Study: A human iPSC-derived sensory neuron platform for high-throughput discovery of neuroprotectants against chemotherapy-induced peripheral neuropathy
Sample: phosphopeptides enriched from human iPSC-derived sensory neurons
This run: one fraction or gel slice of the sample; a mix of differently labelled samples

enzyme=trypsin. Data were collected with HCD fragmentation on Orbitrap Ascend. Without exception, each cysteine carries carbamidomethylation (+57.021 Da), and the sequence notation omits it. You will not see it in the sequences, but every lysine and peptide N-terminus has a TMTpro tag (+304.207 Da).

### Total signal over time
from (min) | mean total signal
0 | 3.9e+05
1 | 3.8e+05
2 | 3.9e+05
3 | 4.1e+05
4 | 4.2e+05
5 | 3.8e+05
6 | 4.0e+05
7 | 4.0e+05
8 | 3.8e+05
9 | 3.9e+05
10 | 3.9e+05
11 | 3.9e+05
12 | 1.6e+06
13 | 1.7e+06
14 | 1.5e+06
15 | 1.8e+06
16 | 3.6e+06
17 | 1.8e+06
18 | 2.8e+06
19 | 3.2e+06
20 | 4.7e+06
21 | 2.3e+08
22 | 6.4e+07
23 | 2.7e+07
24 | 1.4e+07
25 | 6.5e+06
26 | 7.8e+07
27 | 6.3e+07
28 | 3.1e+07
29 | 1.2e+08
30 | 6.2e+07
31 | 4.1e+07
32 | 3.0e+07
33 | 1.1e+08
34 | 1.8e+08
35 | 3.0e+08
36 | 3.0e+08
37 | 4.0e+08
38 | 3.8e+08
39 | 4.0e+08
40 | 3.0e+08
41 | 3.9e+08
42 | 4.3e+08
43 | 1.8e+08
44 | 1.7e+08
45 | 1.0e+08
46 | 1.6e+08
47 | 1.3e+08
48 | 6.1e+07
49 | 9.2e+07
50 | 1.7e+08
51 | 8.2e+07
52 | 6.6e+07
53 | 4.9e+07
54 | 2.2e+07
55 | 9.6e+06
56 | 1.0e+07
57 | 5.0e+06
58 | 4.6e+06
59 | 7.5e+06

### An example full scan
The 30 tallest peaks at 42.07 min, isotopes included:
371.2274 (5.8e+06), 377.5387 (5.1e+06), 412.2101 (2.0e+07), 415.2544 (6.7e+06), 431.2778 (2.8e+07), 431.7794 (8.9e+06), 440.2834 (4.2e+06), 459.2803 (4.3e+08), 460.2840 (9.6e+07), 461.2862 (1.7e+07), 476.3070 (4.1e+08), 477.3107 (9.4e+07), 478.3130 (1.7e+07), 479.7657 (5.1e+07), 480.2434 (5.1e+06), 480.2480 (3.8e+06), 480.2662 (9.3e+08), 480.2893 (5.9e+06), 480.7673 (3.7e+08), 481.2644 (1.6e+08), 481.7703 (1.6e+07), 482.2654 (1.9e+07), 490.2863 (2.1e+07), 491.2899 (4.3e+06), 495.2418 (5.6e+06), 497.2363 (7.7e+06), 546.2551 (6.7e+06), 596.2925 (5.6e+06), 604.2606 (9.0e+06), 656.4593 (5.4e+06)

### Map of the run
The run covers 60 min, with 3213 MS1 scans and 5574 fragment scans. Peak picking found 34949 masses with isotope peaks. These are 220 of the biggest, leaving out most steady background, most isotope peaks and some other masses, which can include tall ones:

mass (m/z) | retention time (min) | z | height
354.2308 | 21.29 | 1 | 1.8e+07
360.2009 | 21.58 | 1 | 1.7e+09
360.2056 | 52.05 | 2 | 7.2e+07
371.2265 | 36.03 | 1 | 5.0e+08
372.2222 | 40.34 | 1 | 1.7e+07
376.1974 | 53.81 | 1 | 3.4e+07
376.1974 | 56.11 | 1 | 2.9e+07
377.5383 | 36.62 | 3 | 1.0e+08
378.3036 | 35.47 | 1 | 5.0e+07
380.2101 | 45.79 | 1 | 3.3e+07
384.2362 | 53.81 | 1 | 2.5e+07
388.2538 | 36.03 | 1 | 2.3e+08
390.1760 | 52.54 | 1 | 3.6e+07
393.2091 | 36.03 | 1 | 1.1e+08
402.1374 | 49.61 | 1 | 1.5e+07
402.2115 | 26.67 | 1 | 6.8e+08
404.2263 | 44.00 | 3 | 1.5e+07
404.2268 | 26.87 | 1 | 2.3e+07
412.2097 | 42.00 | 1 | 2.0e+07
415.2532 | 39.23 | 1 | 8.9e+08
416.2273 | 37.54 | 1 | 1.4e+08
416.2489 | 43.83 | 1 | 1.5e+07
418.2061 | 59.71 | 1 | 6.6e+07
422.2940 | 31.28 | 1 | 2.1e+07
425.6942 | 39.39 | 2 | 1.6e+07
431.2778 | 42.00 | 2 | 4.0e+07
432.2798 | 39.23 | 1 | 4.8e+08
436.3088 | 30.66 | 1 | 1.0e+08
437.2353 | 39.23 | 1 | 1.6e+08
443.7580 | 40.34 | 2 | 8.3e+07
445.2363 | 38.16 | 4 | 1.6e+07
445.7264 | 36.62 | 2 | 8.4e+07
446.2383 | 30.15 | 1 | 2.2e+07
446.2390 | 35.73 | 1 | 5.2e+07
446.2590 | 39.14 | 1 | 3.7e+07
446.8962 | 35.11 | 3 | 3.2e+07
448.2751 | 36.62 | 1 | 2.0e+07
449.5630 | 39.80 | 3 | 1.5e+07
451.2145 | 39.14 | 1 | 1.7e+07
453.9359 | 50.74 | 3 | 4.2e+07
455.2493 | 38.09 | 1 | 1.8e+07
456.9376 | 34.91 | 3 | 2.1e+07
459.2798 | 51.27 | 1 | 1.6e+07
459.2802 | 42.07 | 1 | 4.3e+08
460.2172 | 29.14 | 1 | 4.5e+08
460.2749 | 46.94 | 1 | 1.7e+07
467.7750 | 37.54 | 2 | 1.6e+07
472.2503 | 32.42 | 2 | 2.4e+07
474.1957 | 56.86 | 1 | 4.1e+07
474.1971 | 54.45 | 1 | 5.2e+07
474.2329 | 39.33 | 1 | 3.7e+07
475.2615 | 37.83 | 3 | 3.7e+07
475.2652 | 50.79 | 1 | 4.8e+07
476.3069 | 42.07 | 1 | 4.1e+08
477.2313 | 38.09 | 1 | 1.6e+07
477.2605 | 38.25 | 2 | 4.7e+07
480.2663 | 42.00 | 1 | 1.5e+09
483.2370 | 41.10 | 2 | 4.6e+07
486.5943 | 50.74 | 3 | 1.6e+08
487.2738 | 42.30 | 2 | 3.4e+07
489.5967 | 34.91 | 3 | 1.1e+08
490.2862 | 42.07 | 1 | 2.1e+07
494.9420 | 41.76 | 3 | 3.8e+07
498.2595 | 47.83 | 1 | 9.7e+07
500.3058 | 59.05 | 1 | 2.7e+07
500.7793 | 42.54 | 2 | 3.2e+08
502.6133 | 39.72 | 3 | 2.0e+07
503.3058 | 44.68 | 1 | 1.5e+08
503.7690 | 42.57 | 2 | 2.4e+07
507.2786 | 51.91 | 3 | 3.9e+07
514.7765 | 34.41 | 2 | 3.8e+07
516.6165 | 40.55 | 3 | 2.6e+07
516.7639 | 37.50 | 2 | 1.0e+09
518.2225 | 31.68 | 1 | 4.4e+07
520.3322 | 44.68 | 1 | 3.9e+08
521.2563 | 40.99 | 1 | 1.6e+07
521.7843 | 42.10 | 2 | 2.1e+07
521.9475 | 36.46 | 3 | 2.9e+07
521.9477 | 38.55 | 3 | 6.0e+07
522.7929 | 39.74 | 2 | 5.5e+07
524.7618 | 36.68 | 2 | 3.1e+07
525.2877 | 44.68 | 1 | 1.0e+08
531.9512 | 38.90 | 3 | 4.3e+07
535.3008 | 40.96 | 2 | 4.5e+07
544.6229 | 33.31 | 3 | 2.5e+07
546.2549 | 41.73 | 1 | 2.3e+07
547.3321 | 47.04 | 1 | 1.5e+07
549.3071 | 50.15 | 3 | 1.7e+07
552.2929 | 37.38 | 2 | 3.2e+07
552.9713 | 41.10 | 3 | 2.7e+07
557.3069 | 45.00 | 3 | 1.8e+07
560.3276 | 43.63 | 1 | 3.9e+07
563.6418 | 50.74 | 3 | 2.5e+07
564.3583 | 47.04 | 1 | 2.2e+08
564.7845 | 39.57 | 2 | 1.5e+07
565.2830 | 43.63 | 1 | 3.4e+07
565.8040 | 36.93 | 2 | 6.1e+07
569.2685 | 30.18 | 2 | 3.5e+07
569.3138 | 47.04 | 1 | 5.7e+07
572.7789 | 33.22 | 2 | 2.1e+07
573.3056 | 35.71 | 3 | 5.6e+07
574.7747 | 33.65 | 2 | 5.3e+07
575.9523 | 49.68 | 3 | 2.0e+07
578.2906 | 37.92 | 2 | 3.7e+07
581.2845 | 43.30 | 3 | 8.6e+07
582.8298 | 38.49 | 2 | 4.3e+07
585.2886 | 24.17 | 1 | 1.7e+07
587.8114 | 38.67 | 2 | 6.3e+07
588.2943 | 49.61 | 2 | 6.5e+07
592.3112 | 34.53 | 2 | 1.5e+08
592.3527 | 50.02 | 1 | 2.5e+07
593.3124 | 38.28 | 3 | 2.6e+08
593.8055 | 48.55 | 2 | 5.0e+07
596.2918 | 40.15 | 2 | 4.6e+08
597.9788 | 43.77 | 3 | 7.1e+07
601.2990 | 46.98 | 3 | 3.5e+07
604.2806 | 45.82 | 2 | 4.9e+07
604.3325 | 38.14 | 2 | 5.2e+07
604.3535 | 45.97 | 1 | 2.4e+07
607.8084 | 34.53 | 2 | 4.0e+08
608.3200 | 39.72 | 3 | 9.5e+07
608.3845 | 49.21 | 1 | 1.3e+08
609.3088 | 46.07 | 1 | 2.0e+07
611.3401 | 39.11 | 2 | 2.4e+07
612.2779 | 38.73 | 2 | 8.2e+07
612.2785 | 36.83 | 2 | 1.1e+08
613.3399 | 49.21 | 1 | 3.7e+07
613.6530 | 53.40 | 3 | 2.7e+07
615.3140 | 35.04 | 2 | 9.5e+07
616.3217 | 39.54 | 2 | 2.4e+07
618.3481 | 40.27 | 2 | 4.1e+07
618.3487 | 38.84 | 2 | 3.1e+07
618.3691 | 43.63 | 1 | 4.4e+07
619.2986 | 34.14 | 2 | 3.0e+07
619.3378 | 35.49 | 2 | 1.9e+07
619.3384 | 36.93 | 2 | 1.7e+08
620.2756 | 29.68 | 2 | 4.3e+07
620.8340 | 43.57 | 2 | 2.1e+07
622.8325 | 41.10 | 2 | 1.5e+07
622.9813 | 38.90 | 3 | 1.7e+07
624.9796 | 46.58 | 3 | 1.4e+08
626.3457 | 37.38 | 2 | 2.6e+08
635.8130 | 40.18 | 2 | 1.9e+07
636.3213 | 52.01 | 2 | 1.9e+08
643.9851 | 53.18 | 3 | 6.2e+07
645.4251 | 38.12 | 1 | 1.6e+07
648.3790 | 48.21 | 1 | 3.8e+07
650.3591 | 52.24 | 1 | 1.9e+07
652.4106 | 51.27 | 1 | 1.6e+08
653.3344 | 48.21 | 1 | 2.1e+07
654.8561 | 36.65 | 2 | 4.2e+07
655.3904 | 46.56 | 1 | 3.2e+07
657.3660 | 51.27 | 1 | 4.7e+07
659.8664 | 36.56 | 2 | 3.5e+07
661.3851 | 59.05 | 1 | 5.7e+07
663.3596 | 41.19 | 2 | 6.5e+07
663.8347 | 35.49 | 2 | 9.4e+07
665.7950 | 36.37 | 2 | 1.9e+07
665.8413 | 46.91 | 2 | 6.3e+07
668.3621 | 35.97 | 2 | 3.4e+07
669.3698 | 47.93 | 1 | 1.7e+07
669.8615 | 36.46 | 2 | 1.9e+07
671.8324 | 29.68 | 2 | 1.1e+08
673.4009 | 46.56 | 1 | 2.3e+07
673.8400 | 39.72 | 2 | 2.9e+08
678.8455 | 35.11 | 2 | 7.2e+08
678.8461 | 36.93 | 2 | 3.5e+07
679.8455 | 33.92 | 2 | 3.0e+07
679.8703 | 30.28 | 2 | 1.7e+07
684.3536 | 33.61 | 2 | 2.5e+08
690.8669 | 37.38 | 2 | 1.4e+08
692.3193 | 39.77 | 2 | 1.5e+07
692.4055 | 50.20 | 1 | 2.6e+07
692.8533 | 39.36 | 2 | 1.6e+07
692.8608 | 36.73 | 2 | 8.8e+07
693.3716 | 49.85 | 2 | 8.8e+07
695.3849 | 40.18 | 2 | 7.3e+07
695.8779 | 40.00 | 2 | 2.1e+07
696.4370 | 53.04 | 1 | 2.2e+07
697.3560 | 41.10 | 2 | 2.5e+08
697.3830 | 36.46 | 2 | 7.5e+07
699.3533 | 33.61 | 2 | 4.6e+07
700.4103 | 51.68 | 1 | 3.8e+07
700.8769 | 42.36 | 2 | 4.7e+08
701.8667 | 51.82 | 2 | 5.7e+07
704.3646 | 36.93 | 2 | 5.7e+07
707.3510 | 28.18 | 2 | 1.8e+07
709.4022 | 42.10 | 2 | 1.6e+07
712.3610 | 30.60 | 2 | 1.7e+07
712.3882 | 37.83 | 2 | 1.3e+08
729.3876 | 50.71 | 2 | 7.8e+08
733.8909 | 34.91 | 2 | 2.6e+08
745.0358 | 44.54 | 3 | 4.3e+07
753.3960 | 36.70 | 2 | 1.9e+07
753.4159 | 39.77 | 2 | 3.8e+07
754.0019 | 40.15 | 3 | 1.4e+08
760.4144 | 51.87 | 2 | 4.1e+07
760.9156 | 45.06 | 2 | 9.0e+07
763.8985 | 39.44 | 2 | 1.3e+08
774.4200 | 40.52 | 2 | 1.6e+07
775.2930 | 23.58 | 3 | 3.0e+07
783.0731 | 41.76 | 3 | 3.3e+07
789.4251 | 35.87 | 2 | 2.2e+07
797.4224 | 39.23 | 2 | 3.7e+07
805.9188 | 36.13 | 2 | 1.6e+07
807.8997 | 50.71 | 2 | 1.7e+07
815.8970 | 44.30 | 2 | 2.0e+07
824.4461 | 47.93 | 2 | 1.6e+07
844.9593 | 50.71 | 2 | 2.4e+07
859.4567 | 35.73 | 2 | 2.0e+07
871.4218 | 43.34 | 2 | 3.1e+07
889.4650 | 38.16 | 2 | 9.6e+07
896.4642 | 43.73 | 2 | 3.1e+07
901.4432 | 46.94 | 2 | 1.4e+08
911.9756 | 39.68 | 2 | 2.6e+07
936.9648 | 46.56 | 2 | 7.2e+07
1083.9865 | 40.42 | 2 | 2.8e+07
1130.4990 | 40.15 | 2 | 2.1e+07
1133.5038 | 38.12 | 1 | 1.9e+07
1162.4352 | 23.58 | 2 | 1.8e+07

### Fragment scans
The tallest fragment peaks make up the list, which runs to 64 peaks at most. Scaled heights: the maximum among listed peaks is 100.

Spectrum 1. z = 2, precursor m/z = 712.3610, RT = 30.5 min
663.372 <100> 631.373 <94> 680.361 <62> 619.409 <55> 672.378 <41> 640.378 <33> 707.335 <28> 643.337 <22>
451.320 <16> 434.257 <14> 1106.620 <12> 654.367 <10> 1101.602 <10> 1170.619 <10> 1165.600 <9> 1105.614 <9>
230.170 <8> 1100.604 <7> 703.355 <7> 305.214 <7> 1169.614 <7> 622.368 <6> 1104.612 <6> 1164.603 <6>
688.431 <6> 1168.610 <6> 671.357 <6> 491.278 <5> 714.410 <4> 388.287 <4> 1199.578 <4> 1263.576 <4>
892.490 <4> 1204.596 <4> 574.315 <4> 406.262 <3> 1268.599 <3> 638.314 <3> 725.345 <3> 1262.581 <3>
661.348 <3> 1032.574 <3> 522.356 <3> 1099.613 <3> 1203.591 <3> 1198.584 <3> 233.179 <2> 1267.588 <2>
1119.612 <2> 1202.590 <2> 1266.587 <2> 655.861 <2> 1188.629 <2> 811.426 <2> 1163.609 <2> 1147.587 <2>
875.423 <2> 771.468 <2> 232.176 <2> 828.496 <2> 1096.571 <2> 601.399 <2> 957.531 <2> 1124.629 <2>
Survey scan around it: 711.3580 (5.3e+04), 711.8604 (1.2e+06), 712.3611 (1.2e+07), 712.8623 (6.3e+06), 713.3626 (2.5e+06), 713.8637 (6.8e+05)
What it could be:
* EGM[+15.9949]S[+79.9663]PAK: 99%
Identified fragments: 305.214 intact tag, 406.262 a(1), 434.257 b(1), 451.320 y(1), 491.278 b(2), 522.356 y(2), 574.315 b(3)-CH4SO, 601.399 y(3)-H2O, 619.409 y(3), 638.314 b(3), 663.372 prec-H3PO4²⁺, 680.361 prec-CH4SO²⁺, 688.431 y(4)-H3PO4, 703.355 prec-H2O²⁺, 707.335 b(4)-H3PO4, 875.423 b(6)-H3PO4, 892.490 y(6)-H3PO4

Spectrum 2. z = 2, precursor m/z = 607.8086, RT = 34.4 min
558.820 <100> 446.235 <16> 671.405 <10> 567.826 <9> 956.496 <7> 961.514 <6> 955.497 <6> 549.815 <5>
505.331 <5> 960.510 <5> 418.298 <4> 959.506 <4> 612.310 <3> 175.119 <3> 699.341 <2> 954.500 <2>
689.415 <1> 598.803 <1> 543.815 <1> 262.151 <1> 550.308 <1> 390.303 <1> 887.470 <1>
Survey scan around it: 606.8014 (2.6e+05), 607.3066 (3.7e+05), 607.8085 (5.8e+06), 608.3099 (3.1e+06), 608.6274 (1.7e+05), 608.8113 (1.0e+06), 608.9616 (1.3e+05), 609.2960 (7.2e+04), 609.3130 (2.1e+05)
What it could be:
* LSPS[+79.9663]PSSR: 95%
Identified fragments: 175.119 y(1), 262.151 y(2), 390.303 a(1), 418.298 b(1), 446.235 y(4), 505.331 b(2), 558.820 prec-H3PO4²⁺, 598.803 prec-H2O²⁺, 612.310 y(6)-H3PO4, 671.405 b(4)-H3PO4, 699.341 y(7)-H3PO4

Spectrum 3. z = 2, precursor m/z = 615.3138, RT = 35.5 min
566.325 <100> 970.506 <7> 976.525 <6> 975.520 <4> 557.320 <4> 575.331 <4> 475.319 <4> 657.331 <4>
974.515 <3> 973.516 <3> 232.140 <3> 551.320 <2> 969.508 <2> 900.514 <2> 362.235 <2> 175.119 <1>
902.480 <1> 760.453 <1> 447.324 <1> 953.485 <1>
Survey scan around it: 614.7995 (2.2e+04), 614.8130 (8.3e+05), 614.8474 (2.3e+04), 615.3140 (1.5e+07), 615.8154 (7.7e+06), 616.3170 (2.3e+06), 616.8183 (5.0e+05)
What it could be:
* GLPSTAS[+79.9663]GR: 90%
* GLPS[+79.9663]TASGR: 5%
The site of the modification is ambiguous.
Identified fragments, assuming the first: 175.119 y(1), 232.140 y(2), 362.235 b(1), 447.324 a(2), 475.319 b(2), 566.325 prec-H3PO4²⁺, 657.331 y(7)-H3PO4, 760.453 b(5), 900.514 b(7)-H3PO4

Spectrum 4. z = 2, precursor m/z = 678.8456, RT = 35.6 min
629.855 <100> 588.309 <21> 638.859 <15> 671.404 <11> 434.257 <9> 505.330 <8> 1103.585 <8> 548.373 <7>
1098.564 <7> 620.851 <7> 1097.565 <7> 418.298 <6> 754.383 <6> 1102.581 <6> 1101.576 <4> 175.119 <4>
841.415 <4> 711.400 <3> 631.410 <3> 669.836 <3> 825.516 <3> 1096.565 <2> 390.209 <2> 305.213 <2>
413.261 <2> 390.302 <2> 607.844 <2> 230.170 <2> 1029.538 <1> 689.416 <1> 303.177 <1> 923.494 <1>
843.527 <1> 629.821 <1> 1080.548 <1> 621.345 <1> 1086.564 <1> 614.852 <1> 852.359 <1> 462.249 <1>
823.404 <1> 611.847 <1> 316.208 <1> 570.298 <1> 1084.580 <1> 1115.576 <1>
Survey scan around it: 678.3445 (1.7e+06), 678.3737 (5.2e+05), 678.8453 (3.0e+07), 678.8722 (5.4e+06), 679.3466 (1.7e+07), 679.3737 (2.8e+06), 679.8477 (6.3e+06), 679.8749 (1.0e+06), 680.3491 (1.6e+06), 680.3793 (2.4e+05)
What it could be:
* LSPS[+79.9663]PTSQR: 95%
Identified fragments: 175.119 y(1), 303.177 y(2), 305.213 intact tag, 390.209 y(3), 390.302 a(1), 418.298 b(1), 505.330 b(2), 570.298 y(5)-H2O, 588.309 y(5), 629.855 prec-H3PO4²⁺, 669.836 prec-H2O²⁺, 671.404 b(4)-H3PO4, 754.383 y(7)-H3PO4, 841.415 y(8)-H3PO4, 852.359 y(7)

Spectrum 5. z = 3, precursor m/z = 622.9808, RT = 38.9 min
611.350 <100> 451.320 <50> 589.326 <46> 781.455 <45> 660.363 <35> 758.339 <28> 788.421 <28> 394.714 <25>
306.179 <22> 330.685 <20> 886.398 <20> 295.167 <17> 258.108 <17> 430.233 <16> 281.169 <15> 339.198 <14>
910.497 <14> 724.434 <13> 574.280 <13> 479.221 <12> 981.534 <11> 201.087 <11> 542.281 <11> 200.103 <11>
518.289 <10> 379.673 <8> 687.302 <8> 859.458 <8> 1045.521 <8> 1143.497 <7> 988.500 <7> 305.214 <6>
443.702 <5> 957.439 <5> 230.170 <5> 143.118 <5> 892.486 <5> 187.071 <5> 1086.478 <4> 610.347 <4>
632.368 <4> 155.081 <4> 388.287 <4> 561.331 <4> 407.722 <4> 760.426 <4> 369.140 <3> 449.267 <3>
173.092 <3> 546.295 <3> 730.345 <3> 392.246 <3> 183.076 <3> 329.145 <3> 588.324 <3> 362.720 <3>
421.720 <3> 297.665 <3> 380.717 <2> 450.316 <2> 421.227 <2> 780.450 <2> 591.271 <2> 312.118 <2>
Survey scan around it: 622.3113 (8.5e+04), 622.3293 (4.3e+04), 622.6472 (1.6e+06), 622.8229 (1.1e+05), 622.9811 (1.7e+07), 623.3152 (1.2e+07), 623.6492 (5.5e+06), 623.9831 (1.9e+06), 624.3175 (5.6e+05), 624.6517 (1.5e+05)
What it could be:
* SGS[+79.9663]AAQAEGLCK: 98%
Identified fragments: 173.092 int. AE-CO, 183.076 int. AE-H2O, 187.071 int. EG, 200.103 int. AQ, 201.087 int. AE, 258.108 int. AEG, 297.665 y(2)-NH3²⁺, 305.214 intact tag, 306.179 y(2)²⁺, 329.145 int. QAE, 362.720 y(3)²⁺, 392.246 b(1), 449.267 b(2), 451.320 y(1), 518.289 b(3)-H3PO4, 546.295 y(7)-H2O²⁺, 589.326 b(4)-H3PO4, 611.350 y(2), 660.363 b(5)-H3PO4, 687.302 b(4), 724.434 y(3), 730.345 a(5), 758.339 b(5), 781.455 y(4), 788.421 b(6)-H3PO4, 859.458 b(7)-H3PO4, 886.398 b(6), 892.486 y(5)-H2O, 910.497 y(5), 957.439 b(7), 981.534 y(6), 988.500 b(8)-H3PO4, 1045.521 b(9)-H3PO4, 1086.478 b(8), 1143.497 b(9)

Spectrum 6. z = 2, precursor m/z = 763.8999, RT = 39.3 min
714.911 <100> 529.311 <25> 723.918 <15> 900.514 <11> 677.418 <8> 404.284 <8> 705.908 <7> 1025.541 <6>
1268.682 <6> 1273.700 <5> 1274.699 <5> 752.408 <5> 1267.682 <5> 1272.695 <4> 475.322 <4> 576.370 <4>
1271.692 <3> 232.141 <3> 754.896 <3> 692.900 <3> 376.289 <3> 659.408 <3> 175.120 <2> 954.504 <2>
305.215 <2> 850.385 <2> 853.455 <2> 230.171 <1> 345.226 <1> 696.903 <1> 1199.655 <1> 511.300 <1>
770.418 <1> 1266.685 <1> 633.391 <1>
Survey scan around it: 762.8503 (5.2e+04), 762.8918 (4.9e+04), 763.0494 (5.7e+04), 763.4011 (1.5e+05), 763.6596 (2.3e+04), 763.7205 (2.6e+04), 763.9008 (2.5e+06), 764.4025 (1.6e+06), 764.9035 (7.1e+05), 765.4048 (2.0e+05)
What it could be:
* VATTPGS[+79.9663]PSLGR: 99%
Identified fragments: 175.120 y(1), 232.141 y(2), 305.215 intact tag, 345.226 y(3), 376.289 a(1), 404.284 b(1), 475.322 b(2), 511.300 y(5)-H2O, 529.311 y(5), 576.370 b(3), 659.408 b(4)-H2O, 677.418 b(4), 714.911 prec-H3PO4²⁺, 752.408 y(8)-H3PO4, 754.896 prec-H2O²⁺, 850.385 y(8), 853.455 y(9)-H3PO4, 900.514 b(7)-H3PO4, 954.504 y(10)-H3PO4, 1025.541 y(11)-H3PO4

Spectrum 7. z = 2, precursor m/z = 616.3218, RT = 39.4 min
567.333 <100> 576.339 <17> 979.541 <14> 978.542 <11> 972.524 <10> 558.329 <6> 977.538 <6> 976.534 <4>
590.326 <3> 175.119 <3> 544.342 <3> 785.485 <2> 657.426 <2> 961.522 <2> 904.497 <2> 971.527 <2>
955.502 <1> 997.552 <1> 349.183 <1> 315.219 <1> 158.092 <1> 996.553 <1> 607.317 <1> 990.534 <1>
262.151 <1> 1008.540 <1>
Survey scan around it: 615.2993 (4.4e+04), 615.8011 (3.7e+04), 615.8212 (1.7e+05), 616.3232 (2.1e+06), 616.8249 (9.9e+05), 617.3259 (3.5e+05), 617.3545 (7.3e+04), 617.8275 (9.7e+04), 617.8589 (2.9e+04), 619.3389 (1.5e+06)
What it could be:
* GLS[+79.9663]LQSSR: 99%
Identified fragments: 158.092 y(1)-NH3, 175.119 y(1), 262.151 y(2), 349.183 y(3), 544.342 b(3)-H3PO4, 567.333 prec-H3PO4²⁺, 590.326 y(5), 607.317 prec-H2O²⁺, 657.426 b(4)-H3PO4, 785.485 b(5)-H3PO4

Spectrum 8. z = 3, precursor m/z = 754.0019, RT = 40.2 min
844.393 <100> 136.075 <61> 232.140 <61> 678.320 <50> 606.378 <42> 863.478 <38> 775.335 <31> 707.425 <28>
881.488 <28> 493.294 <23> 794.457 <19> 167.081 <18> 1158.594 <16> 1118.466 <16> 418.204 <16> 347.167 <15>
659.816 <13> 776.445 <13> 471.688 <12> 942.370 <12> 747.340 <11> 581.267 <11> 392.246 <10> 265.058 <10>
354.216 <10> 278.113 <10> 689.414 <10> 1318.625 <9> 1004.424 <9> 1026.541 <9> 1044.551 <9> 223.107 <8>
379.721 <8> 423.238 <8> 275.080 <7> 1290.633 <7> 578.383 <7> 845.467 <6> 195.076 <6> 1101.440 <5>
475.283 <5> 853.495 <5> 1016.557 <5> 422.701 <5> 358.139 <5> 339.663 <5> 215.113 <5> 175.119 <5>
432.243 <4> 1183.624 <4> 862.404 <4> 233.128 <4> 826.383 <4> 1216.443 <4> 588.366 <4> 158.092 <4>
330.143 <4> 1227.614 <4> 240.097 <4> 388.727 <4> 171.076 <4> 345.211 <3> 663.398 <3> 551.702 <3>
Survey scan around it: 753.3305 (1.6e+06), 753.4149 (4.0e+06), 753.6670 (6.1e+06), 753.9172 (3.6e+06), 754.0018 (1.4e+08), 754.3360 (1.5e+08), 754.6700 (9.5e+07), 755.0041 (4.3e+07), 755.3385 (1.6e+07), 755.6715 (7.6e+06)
What it could be:
* STLTSSYNCPS[+79.9663]PYADGR: 99%
Identified fragments: 136.075 immonium Y, 158.092 y(1)-NH3, 175.119 y(1), 215.113 y(2)-NH3, 232.140 y(2), 265.058 int. PS[+79.9663], 275.080 int. NC, 278.113 int. YN, 330.143 y(3)-NH3, 339.663 y(6)²⁺, 347.167 y(3), 392.246 b(1), 418.204 y(4), 422.701 y(8)-H3PO4²⁺, 471.688 y(8)²⁺, 475.283 b(2)-H2O, 493.294 b(2), 551.702 y(9)²⁺, 578.383 a(3), 581.267 y(5), 588.366 b(3)-H2O, 606.378 b(3), 678.320 y(6), 689.414 b(4)-H2O, 707.425 b(4), 747.340 y(7)-H3PO4, 776.445 b(5)-H2O, 794.457 b(5), 844.393 y(8)-H3PO4, 853.495 a(6), 863.478 b(6)-H2O, 881.488 b(6), 942.370 y(8), 1004.424 y(9)-H3PO4, 1016.557 a(7), 1026.541 b(7)-H2O, 1044.551 b(7), 1118.466 y(10)-H3PO4, 1158.594 b(8), 1216.443 y(10), 1290.633 a(9), 1318.625 b(9)

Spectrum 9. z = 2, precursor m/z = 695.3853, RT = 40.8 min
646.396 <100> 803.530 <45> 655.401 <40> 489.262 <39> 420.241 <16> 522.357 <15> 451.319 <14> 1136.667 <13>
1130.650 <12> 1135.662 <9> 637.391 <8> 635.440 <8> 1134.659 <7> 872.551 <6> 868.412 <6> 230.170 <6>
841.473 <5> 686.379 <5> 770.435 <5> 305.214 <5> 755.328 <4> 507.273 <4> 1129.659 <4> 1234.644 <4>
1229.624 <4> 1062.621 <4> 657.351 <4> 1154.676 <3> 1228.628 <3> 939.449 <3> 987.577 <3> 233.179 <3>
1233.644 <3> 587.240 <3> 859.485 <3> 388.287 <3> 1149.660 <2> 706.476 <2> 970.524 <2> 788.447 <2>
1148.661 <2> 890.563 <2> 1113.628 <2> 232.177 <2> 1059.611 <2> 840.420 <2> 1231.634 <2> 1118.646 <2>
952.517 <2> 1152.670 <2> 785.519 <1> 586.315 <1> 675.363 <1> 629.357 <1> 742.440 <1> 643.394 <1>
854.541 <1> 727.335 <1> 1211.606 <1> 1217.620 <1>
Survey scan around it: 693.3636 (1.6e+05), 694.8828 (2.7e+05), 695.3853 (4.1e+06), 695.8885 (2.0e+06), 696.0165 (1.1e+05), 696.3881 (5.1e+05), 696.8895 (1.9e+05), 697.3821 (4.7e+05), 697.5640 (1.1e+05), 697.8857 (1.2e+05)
What it could be:
* DS[+79.9663]PALAK: 99%
Identified fragments: 305.214 intact tag, 420.241 b(1), 451.319 y(1), 489.262 b(2)-H3PO4, 522.357 y(2), 586.315 b(3)-H3PO4, 587.240 b(2), 635.440 y(3), 646.396 prec-H3PO4²⁺, 657.351 b(4)-H3PO4, 686.379 prec-H2O²⁺, 706.476 y(4), 727.335 a(4), 755.328 b(4), 770.435 b(5)-H3PO4, 803.530 y(5), 840.420 a(5), 841.473 b(6)-H3PO4, 868.412 b(5), 872.551 y(6)-H3PO4, 939.449 b(6), 952.517 y(6)-H2O, 970.524 y(6)

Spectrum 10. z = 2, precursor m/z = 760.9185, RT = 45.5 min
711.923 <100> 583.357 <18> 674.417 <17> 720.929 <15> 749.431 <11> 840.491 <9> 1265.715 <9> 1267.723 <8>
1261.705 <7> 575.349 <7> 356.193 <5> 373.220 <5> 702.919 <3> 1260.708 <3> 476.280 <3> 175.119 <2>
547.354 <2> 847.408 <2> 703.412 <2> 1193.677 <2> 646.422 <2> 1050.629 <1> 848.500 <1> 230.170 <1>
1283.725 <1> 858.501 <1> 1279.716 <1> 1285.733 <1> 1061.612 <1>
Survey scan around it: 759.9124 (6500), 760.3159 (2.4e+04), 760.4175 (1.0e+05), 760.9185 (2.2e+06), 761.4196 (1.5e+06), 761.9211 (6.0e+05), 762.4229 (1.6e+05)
What it could be:
* GNVVPS[+79.9663]PLPTR: 90%
Identified fragments: 175.119 y(1), 356.193 y(3)-NH3, 373.220 y(3), 476.280 b(2), 547.354 a(3), 575.349 b(3), 583.357 y(5), 646.422 a(4), 674.417 b(4), 711.923 prec-H3PO4²⁺, 749.431 y(7)-H3PO4, 840.491 b(6)-H3PO4, 847.408 y(7), 848.500 y(8)-H3PO4, 1050.629 b(8)-H3PO4, 1061.612 y(10)-H3PO4

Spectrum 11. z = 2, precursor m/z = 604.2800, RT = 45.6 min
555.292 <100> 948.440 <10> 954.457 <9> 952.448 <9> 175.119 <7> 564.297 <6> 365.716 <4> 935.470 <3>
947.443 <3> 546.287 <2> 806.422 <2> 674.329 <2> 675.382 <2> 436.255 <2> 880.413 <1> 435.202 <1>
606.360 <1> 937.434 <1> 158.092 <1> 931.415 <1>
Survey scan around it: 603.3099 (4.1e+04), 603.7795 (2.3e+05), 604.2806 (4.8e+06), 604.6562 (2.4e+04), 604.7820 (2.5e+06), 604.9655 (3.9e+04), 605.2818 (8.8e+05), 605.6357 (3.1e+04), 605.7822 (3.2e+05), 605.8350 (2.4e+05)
What it could be:
* MGLS[+79.9663]MER: 99%
Identified fragments: 158.092 y(1)-NH3, 175.119 y(1), 435.202 y(3), 436.255 b(1), 555.292 prec-H3PO4²⁺, 606.360 b(3), 674.329 y(6)-H3PO4, 675.382 b(4)-H3PO4, 806.422 b(5)-H3PO4, 935.470 b(6)-H3PO4

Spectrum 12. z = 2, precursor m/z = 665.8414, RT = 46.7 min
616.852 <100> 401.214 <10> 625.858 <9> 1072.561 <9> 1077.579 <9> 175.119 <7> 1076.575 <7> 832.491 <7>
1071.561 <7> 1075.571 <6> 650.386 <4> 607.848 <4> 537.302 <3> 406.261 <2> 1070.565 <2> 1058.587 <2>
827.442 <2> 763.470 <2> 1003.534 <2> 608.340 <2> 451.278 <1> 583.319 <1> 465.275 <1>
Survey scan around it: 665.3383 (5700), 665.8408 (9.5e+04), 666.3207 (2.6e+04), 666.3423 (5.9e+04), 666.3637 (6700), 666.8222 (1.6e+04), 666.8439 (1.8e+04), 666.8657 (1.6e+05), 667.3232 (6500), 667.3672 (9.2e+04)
What it could be:
* TMIIS[+79.9663]PER: 99%
Identified fragments: 175.119 y(1), 401.214 y(3), 406.261 b(1), 537.302 b(2), 583.319 y(5)-H3PO4, 616.852 prec-H3PO4²⁺, 650.386 b(3), 763.470 b(4), 827.442 y(7)-H3PO4, 832.491 b(5)-H3PO4, 1058.587 b(7)-H3PO4

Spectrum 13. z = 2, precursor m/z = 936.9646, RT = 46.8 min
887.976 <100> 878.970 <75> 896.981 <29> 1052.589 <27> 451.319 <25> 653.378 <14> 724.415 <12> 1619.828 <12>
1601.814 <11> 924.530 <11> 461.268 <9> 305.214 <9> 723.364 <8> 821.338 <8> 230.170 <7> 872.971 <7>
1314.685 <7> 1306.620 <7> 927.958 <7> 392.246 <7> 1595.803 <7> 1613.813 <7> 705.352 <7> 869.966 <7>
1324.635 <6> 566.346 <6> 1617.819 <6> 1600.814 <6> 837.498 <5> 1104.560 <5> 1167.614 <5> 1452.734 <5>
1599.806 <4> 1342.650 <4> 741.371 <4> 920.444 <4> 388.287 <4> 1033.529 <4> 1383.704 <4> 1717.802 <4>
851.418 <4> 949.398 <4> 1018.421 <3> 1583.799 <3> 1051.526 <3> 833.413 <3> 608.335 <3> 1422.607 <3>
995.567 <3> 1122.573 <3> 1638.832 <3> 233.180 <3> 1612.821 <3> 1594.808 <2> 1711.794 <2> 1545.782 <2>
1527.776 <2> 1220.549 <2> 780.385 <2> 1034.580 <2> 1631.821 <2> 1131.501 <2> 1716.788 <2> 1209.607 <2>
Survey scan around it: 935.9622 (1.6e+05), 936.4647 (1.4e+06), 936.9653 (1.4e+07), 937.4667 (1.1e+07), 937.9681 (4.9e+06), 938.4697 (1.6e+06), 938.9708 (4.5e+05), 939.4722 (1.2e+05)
What it could be:
* SS[+79.9663]FDGASLASDK: 98%
Identified fragments: 305.214 intact tag, 392.246 b(1), 451.319 y(1), 461.268 b(2)-H3PO4, 566.346 y(2), 608.335 b(3)-H3PO4, 653.378 y(3), 723.364 b(4)-H3PO4, 724.415 y(4), 780.385 b(5)-H3PO4, 821.338 b(4), 837.498 y(5), 851.418 b(6)-H3PO4, 887.976 prec-H3PO4²⁺, 924.530 y(6), 927.958 prec-H2O²⁺, 949.398 b(6), 995.567 y(7), 1018.421 b(7)-H2O, 1034.580 y(8)-H2O, 1051.526 b(8)-H3PO4, 1052.589 y(8), 1122.573 b(9)-H3PO4, 1131.501 b(8)-H2O, 1167.614 y(9), 1209.607 b(10)-H3PO4, 1220.549 b(9), 1314.685 y(10), 1324.635 b(11)-H3PO4, 1383.704 y(11)-H3PO4, 1422.607 b(11)

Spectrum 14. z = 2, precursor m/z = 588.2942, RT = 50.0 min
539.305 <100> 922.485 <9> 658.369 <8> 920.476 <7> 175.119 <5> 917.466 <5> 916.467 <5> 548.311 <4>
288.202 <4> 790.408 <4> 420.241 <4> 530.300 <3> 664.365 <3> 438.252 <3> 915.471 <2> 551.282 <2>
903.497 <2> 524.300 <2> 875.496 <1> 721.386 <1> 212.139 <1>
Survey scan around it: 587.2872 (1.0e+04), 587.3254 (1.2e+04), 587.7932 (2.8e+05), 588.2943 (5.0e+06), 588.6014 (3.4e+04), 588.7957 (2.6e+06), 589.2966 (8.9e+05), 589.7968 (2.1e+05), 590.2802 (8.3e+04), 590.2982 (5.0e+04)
What it could be:
* DMLGS[+79.9663]LR: 99%
Identified fragments: 175.119 y(1), 288.202 y(2), 420.241 b(1), 539.305 prec-H3PO4²⁺, 551.282 b(2), 658.369 y(6)-H3PO4, 664.365 b(3), 721.386 b(4), 790.408 b(5)-H3PO4, 903.497 b(6)-H3PO4

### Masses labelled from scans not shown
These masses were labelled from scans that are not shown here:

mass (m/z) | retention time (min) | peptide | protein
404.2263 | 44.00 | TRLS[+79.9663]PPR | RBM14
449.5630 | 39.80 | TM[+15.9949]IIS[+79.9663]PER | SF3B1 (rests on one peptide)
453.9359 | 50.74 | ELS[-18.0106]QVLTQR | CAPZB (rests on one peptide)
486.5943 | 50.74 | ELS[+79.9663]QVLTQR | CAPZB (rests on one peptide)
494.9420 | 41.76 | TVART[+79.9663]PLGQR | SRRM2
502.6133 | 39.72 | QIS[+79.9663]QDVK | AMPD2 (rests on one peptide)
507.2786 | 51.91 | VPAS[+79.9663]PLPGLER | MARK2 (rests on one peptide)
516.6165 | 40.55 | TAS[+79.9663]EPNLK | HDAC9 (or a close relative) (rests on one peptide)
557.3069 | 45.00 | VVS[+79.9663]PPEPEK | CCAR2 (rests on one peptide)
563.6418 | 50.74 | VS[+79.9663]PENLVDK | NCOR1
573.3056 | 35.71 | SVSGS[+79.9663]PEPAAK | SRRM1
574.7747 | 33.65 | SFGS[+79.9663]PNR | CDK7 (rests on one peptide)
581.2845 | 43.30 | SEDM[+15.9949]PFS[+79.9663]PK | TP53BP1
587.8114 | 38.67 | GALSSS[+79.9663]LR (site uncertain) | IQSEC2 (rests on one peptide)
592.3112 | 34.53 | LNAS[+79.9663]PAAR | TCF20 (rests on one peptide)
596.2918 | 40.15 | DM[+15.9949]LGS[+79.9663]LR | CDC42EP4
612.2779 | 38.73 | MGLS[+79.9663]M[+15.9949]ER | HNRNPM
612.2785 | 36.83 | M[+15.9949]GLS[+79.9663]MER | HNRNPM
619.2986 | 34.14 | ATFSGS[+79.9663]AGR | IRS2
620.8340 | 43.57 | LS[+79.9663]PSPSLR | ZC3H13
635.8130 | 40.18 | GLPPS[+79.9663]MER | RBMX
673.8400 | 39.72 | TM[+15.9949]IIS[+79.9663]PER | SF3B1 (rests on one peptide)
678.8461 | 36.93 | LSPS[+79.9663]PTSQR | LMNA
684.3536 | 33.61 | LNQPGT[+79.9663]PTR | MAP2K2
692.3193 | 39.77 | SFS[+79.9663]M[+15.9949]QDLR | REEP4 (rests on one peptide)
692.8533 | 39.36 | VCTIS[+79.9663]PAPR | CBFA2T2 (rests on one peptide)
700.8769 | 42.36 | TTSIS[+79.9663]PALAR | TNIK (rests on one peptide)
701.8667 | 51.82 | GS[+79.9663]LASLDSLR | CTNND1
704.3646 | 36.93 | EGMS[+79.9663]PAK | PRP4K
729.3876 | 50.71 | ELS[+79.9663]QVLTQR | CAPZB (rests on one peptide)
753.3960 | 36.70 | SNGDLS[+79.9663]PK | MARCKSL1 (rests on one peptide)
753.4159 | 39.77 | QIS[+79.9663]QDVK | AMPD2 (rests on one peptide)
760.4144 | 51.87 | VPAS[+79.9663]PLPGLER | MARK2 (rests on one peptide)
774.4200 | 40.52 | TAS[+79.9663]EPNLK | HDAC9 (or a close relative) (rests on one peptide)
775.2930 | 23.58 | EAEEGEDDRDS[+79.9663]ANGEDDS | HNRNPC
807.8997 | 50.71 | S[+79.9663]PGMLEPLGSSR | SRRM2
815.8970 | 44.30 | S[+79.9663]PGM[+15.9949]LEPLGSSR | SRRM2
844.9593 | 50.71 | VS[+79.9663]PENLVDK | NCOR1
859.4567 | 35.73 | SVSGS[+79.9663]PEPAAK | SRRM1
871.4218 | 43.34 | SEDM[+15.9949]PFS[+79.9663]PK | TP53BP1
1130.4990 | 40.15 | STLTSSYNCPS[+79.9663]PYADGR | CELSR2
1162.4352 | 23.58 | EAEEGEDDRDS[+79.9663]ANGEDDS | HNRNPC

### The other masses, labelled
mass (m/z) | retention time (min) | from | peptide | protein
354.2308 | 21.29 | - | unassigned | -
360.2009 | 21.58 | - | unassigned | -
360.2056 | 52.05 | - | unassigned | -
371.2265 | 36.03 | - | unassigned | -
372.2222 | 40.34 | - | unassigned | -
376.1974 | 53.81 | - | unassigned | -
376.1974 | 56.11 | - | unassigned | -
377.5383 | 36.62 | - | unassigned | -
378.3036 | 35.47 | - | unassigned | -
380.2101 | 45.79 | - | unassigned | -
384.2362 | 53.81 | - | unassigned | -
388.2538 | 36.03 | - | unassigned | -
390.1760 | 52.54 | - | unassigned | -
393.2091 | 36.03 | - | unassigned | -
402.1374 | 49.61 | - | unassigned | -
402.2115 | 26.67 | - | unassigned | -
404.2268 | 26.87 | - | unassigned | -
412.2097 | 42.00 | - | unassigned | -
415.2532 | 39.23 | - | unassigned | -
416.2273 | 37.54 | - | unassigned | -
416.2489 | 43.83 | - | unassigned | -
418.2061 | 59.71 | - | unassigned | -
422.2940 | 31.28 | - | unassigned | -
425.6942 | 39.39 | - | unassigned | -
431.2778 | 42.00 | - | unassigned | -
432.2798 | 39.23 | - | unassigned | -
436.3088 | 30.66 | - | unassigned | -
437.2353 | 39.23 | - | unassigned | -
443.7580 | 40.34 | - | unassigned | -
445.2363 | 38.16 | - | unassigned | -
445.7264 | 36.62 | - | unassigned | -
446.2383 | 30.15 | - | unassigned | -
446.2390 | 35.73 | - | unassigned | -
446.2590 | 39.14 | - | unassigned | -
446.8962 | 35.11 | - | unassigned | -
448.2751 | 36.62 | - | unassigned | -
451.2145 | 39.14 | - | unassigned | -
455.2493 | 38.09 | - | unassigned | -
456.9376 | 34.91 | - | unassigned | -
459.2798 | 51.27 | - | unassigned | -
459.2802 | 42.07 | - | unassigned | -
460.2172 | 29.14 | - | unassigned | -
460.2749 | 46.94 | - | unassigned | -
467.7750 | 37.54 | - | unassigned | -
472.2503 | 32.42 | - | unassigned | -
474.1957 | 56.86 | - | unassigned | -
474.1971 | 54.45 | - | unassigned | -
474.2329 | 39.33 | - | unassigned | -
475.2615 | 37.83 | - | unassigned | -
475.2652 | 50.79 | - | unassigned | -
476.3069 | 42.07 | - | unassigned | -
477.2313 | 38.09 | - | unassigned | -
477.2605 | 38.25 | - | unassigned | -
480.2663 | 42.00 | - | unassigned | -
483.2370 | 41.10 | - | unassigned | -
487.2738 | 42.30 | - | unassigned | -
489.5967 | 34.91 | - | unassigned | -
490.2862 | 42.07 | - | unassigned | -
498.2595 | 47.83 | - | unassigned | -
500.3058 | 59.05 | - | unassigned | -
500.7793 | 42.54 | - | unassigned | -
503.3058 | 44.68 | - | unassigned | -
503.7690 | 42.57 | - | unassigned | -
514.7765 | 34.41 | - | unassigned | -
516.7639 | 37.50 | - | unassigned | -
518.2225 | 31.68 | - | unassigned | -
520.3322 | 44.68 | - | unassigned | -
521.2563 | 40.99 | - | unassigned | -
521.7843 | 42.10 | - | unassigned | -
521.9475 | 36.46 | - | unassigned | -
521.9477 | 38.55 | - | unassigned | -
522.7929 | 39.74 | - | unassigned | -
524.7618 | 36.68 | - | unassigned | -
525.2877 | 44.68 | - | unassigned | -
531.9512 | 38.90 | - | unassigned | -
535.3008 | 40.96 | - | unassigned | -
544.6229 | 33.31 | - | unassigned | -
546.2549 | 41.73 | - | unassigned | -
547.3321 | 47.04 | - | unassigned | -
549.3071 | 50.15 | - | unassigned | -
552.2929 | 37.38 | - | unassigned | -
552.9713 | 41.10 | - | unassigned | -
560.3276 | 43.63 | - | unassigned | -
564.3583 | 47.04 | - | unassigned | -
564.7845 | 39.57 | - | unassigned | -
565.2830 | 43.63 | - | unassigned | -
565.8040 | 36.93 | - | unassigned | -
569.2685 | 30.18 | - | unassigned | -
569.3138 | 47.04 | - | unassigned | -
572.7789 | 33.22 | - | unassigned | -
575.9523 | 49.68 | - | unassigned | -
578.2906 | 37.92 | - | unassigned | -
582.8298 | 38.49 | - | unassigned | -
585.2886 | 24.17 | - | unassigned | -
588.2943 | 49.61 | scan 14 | DMLGS[+79.9663]LR | CDC42EP4
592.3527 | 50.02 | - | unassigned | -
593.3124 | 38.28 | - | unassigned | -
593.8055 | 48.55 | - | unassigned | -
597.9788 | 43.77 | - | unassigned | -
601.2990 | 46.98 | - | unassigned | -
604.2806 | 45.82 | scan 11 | MGLS[+79.9663]MER | HNRNPM
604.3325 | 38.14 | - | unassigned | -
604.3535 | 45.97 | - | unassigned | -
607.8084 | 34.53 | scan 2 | LSPS[+79.9663]PSSR | LMNB2 (or a close relative)
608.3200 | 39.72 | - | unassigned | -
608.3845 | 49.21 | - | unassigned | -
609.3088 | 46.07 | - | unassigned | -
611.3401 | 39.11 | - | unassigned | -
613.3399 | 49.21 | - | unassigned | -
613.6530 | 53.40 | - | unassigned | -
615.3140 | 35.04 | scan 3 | GLPSTAS[+79.9663]GR (site uncertain) | CSNK1D
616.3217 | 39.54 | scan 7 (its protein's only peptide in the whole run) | GLS[+79.9663]LQSSR | FEZ1 (rests on one peptide)
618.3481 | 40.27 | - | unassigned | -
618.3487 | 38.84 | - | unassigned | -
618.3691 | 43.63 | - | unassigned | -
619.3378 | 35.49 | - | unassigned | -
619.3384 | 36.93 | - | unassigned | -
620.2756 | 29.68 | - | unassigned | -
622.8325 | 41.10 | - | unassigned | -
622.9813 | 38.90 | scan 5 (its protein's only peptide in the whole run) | SGS[+79.9663]AAQAEGLCK | ALG3 (rests on one peptide)
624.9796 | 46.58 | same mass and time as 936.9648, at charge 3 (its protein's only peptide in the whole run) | SS[+79.9663]FDGASLASDK | GRAMD2B (rests on one peptide)
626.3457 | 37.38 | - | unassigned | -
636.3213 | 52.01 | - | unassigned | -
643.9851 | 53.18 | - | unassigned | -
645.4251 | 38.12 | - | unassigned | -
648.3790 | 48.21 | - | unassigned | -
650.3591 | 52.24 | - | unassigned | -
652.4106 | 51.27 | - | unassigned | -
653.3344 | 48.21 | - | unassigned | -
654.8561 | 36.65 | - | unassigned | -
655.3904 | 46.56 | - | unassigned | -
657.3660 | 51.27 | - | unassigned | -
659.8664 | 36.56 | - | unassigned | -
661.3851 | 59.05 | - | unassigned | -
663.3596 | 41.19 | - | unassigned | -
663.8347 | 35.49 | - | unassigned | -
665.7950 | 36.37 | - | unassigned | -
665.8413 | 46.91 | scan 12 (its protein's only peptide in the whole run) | TMIIS[+79.9663]PER | SF3B1 (rests on one peptide)
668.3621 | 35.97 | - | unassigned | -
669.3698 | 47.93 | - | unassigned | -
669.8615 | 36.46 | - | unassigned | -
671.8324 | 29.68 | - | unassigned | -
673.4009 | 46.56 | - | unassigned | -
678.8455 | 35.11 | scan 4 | LSPS[+79.9663]PTSQR | LMNA
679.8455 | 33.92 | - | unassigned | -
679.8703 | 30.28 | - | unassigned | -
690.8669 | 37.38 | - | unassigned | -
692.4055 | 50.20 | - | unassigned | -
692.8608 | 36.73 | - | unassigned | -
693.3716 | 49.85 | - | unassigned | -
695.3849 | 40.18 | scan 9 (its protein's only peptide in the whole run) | DS[+79.9663]PALAK | STIM1 (rests on one peptide)
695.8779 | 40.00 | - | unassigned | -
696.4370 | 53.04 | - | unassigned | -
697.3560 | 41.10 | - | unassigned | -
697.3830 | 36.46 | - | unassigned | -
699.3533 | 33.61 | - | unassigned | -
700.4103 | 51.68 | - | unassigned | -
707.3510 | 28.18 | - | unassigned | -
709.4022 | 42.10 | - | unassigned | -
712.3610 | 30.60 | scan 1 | EGM[+15.9949]S[+79.9663]PAK | PRP4K
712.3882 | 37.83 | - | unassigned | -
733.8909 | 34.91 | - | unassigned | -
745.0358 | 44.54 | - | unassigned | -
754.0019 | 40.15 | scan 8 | STLTSSYNCPS[+79.9663]PYADGR | CELSR2
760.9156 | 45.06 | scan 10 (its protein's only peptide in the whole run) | GNVVPS[+79.9663]PLPTR | CARHSP1 (rests on one peptide)
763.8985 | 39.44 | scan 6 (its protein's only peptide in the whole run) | VATTPGS[+79.9663]PSLGR | TNS1 (rests on one peptide)
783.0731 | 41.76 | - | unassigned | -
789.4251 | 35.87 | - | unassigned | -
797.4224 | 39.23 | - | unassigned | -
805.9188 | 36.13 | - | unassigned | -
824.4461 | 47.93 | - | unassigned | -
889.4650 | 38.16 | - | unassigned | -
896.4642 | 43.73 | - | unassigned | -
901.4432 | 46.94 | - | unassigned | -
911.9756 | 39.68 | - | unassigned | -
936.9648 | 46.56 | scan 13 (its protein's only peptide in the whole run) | SS[+79.9663]FDGASLASDK | GRAMD2B (rests on one peptide)
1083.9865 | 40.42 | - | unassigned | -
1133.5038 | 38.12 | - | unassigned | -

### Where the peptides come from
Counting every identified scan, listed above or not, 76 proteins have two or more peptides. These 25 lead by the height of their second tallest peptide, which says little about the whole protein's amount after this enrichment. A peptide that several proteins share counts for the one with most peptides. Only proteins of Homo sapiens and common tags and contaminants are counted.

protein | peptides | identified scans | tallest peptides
Serine/arginine repetitive matrix protein 2 (SRRM2, Q9UQ35) | 13 | 35 | 3.8e+07 2.0e+07 8.9e+05
Serine/arginine repetitive matrix protein 1 (SRRM1, Q8IYB3) | 8 | 17 | 2.0e+07 1.4e+07 1.2e+07
Glial fibrillary acidic protein (GFAP, P14136) | 8 | 14 | 1.1e+07 5.9e+06 5.6e+06
Paralemmin-1 (PALM, O75781) | 3 | 15 | 1.4e+07 5.4e+06 0
Sodium/potassium-transporting ATPase subunit alpha-2 (ATP1A2, P50993) | 3 | 5 | 1.4e+07 4.2e+06 1.3e+06
Microtubule-associated protein 1B (MAP1B, P46821) | 9 | 30 | 3.2e+06 3.0e+06 2.0e+06
Serine/threonine-protein kinase PRP4 homolog (PRP4K, Q13523) | 3 | 14 | 5.7e+07 2.1e+06 5.7e+04
C-Jun-amino-terminal kinase-interacting protein 4 (SPAG9, O60271) | 2 | 5 | 7.3e+06 2.1e+06
TP53-binding protein 1 (TP53BP1, Q12888) | 3 | 16 | 3.1e+07 1.9e+06 1.7e+06
Tyrosine-protein kinase Fyn (FYN, P06241) (or a close relative) | 2 | 4 | 3.7e+06 1.8e+06
Vimentin (VIM, P08670) | 8 | 16 | 9.9e+06 1.7e+06 9.5e+05
1-phosphatidylinositol 3-phosphate 5-kinase (PIKFYVE, Q9Y2I7) | 3 | 12 | 9.8e+06 1.7e+06 0
YTH domain-containing protein 1 (YTHDC1, Q96MU7) | 3 | 9 | 2.4e+06 1.5e+06 1.9e+05
Catenin delta-1 (CTNND1, O60716) | 3 | 12 | 5.7e+07 1.4e+06 0
AT-rich interactive domain-containing protein 1B (ARID1B, Q8NFD5) | 2 | 3 | 3.3e+06 1.3e+06
Dual specificity mitogen-activated protein kinase kinase 2 (MAP2K2, P36507) | 2 | 13 | 2.5e+08 1.2e+06
Protein furry homolog-like (FRYL, O94915) | 2 | 2 | 4.2e+06 1.2e+06
Zinc finger CCCH domain-containing protein 13 (ZC3H13, Q5T200) | 4 | 9 | 2.1e+07 1.0e+06 6.6e+05
Insulin receptor substrate 2 (IRS2, Q9Y4H2) | 2 | 15 | 3.0e+07 9.2e+05
Tight junction protein 2 (TJP2, Q9UDY2) | 3 | 3 | 2.7e+06 8.2e+05 0
Protein AHNAK2 (AHNAK2, Q8IVF2) | 2 | 3 | 8.4e+05 8.2e+05
CLIP-associating protein 2 (CLASP2, O75122) | 4 | 8 | 1.9e+06 5.4e+05 0
Protein scribble homolog (SCRIB, Q14160) | 3 | 4 | 1.0e+06 5.4e+05 4.0e+05
Pinin (PNN, Q9H307) | 2 | 5 | 8.2e+06 5.2e+05
Hepatic and glial cell adhesion molecule (HEPACAM, Q14CZ8) | 2 | 3 | 4.9e+06 4.8e+05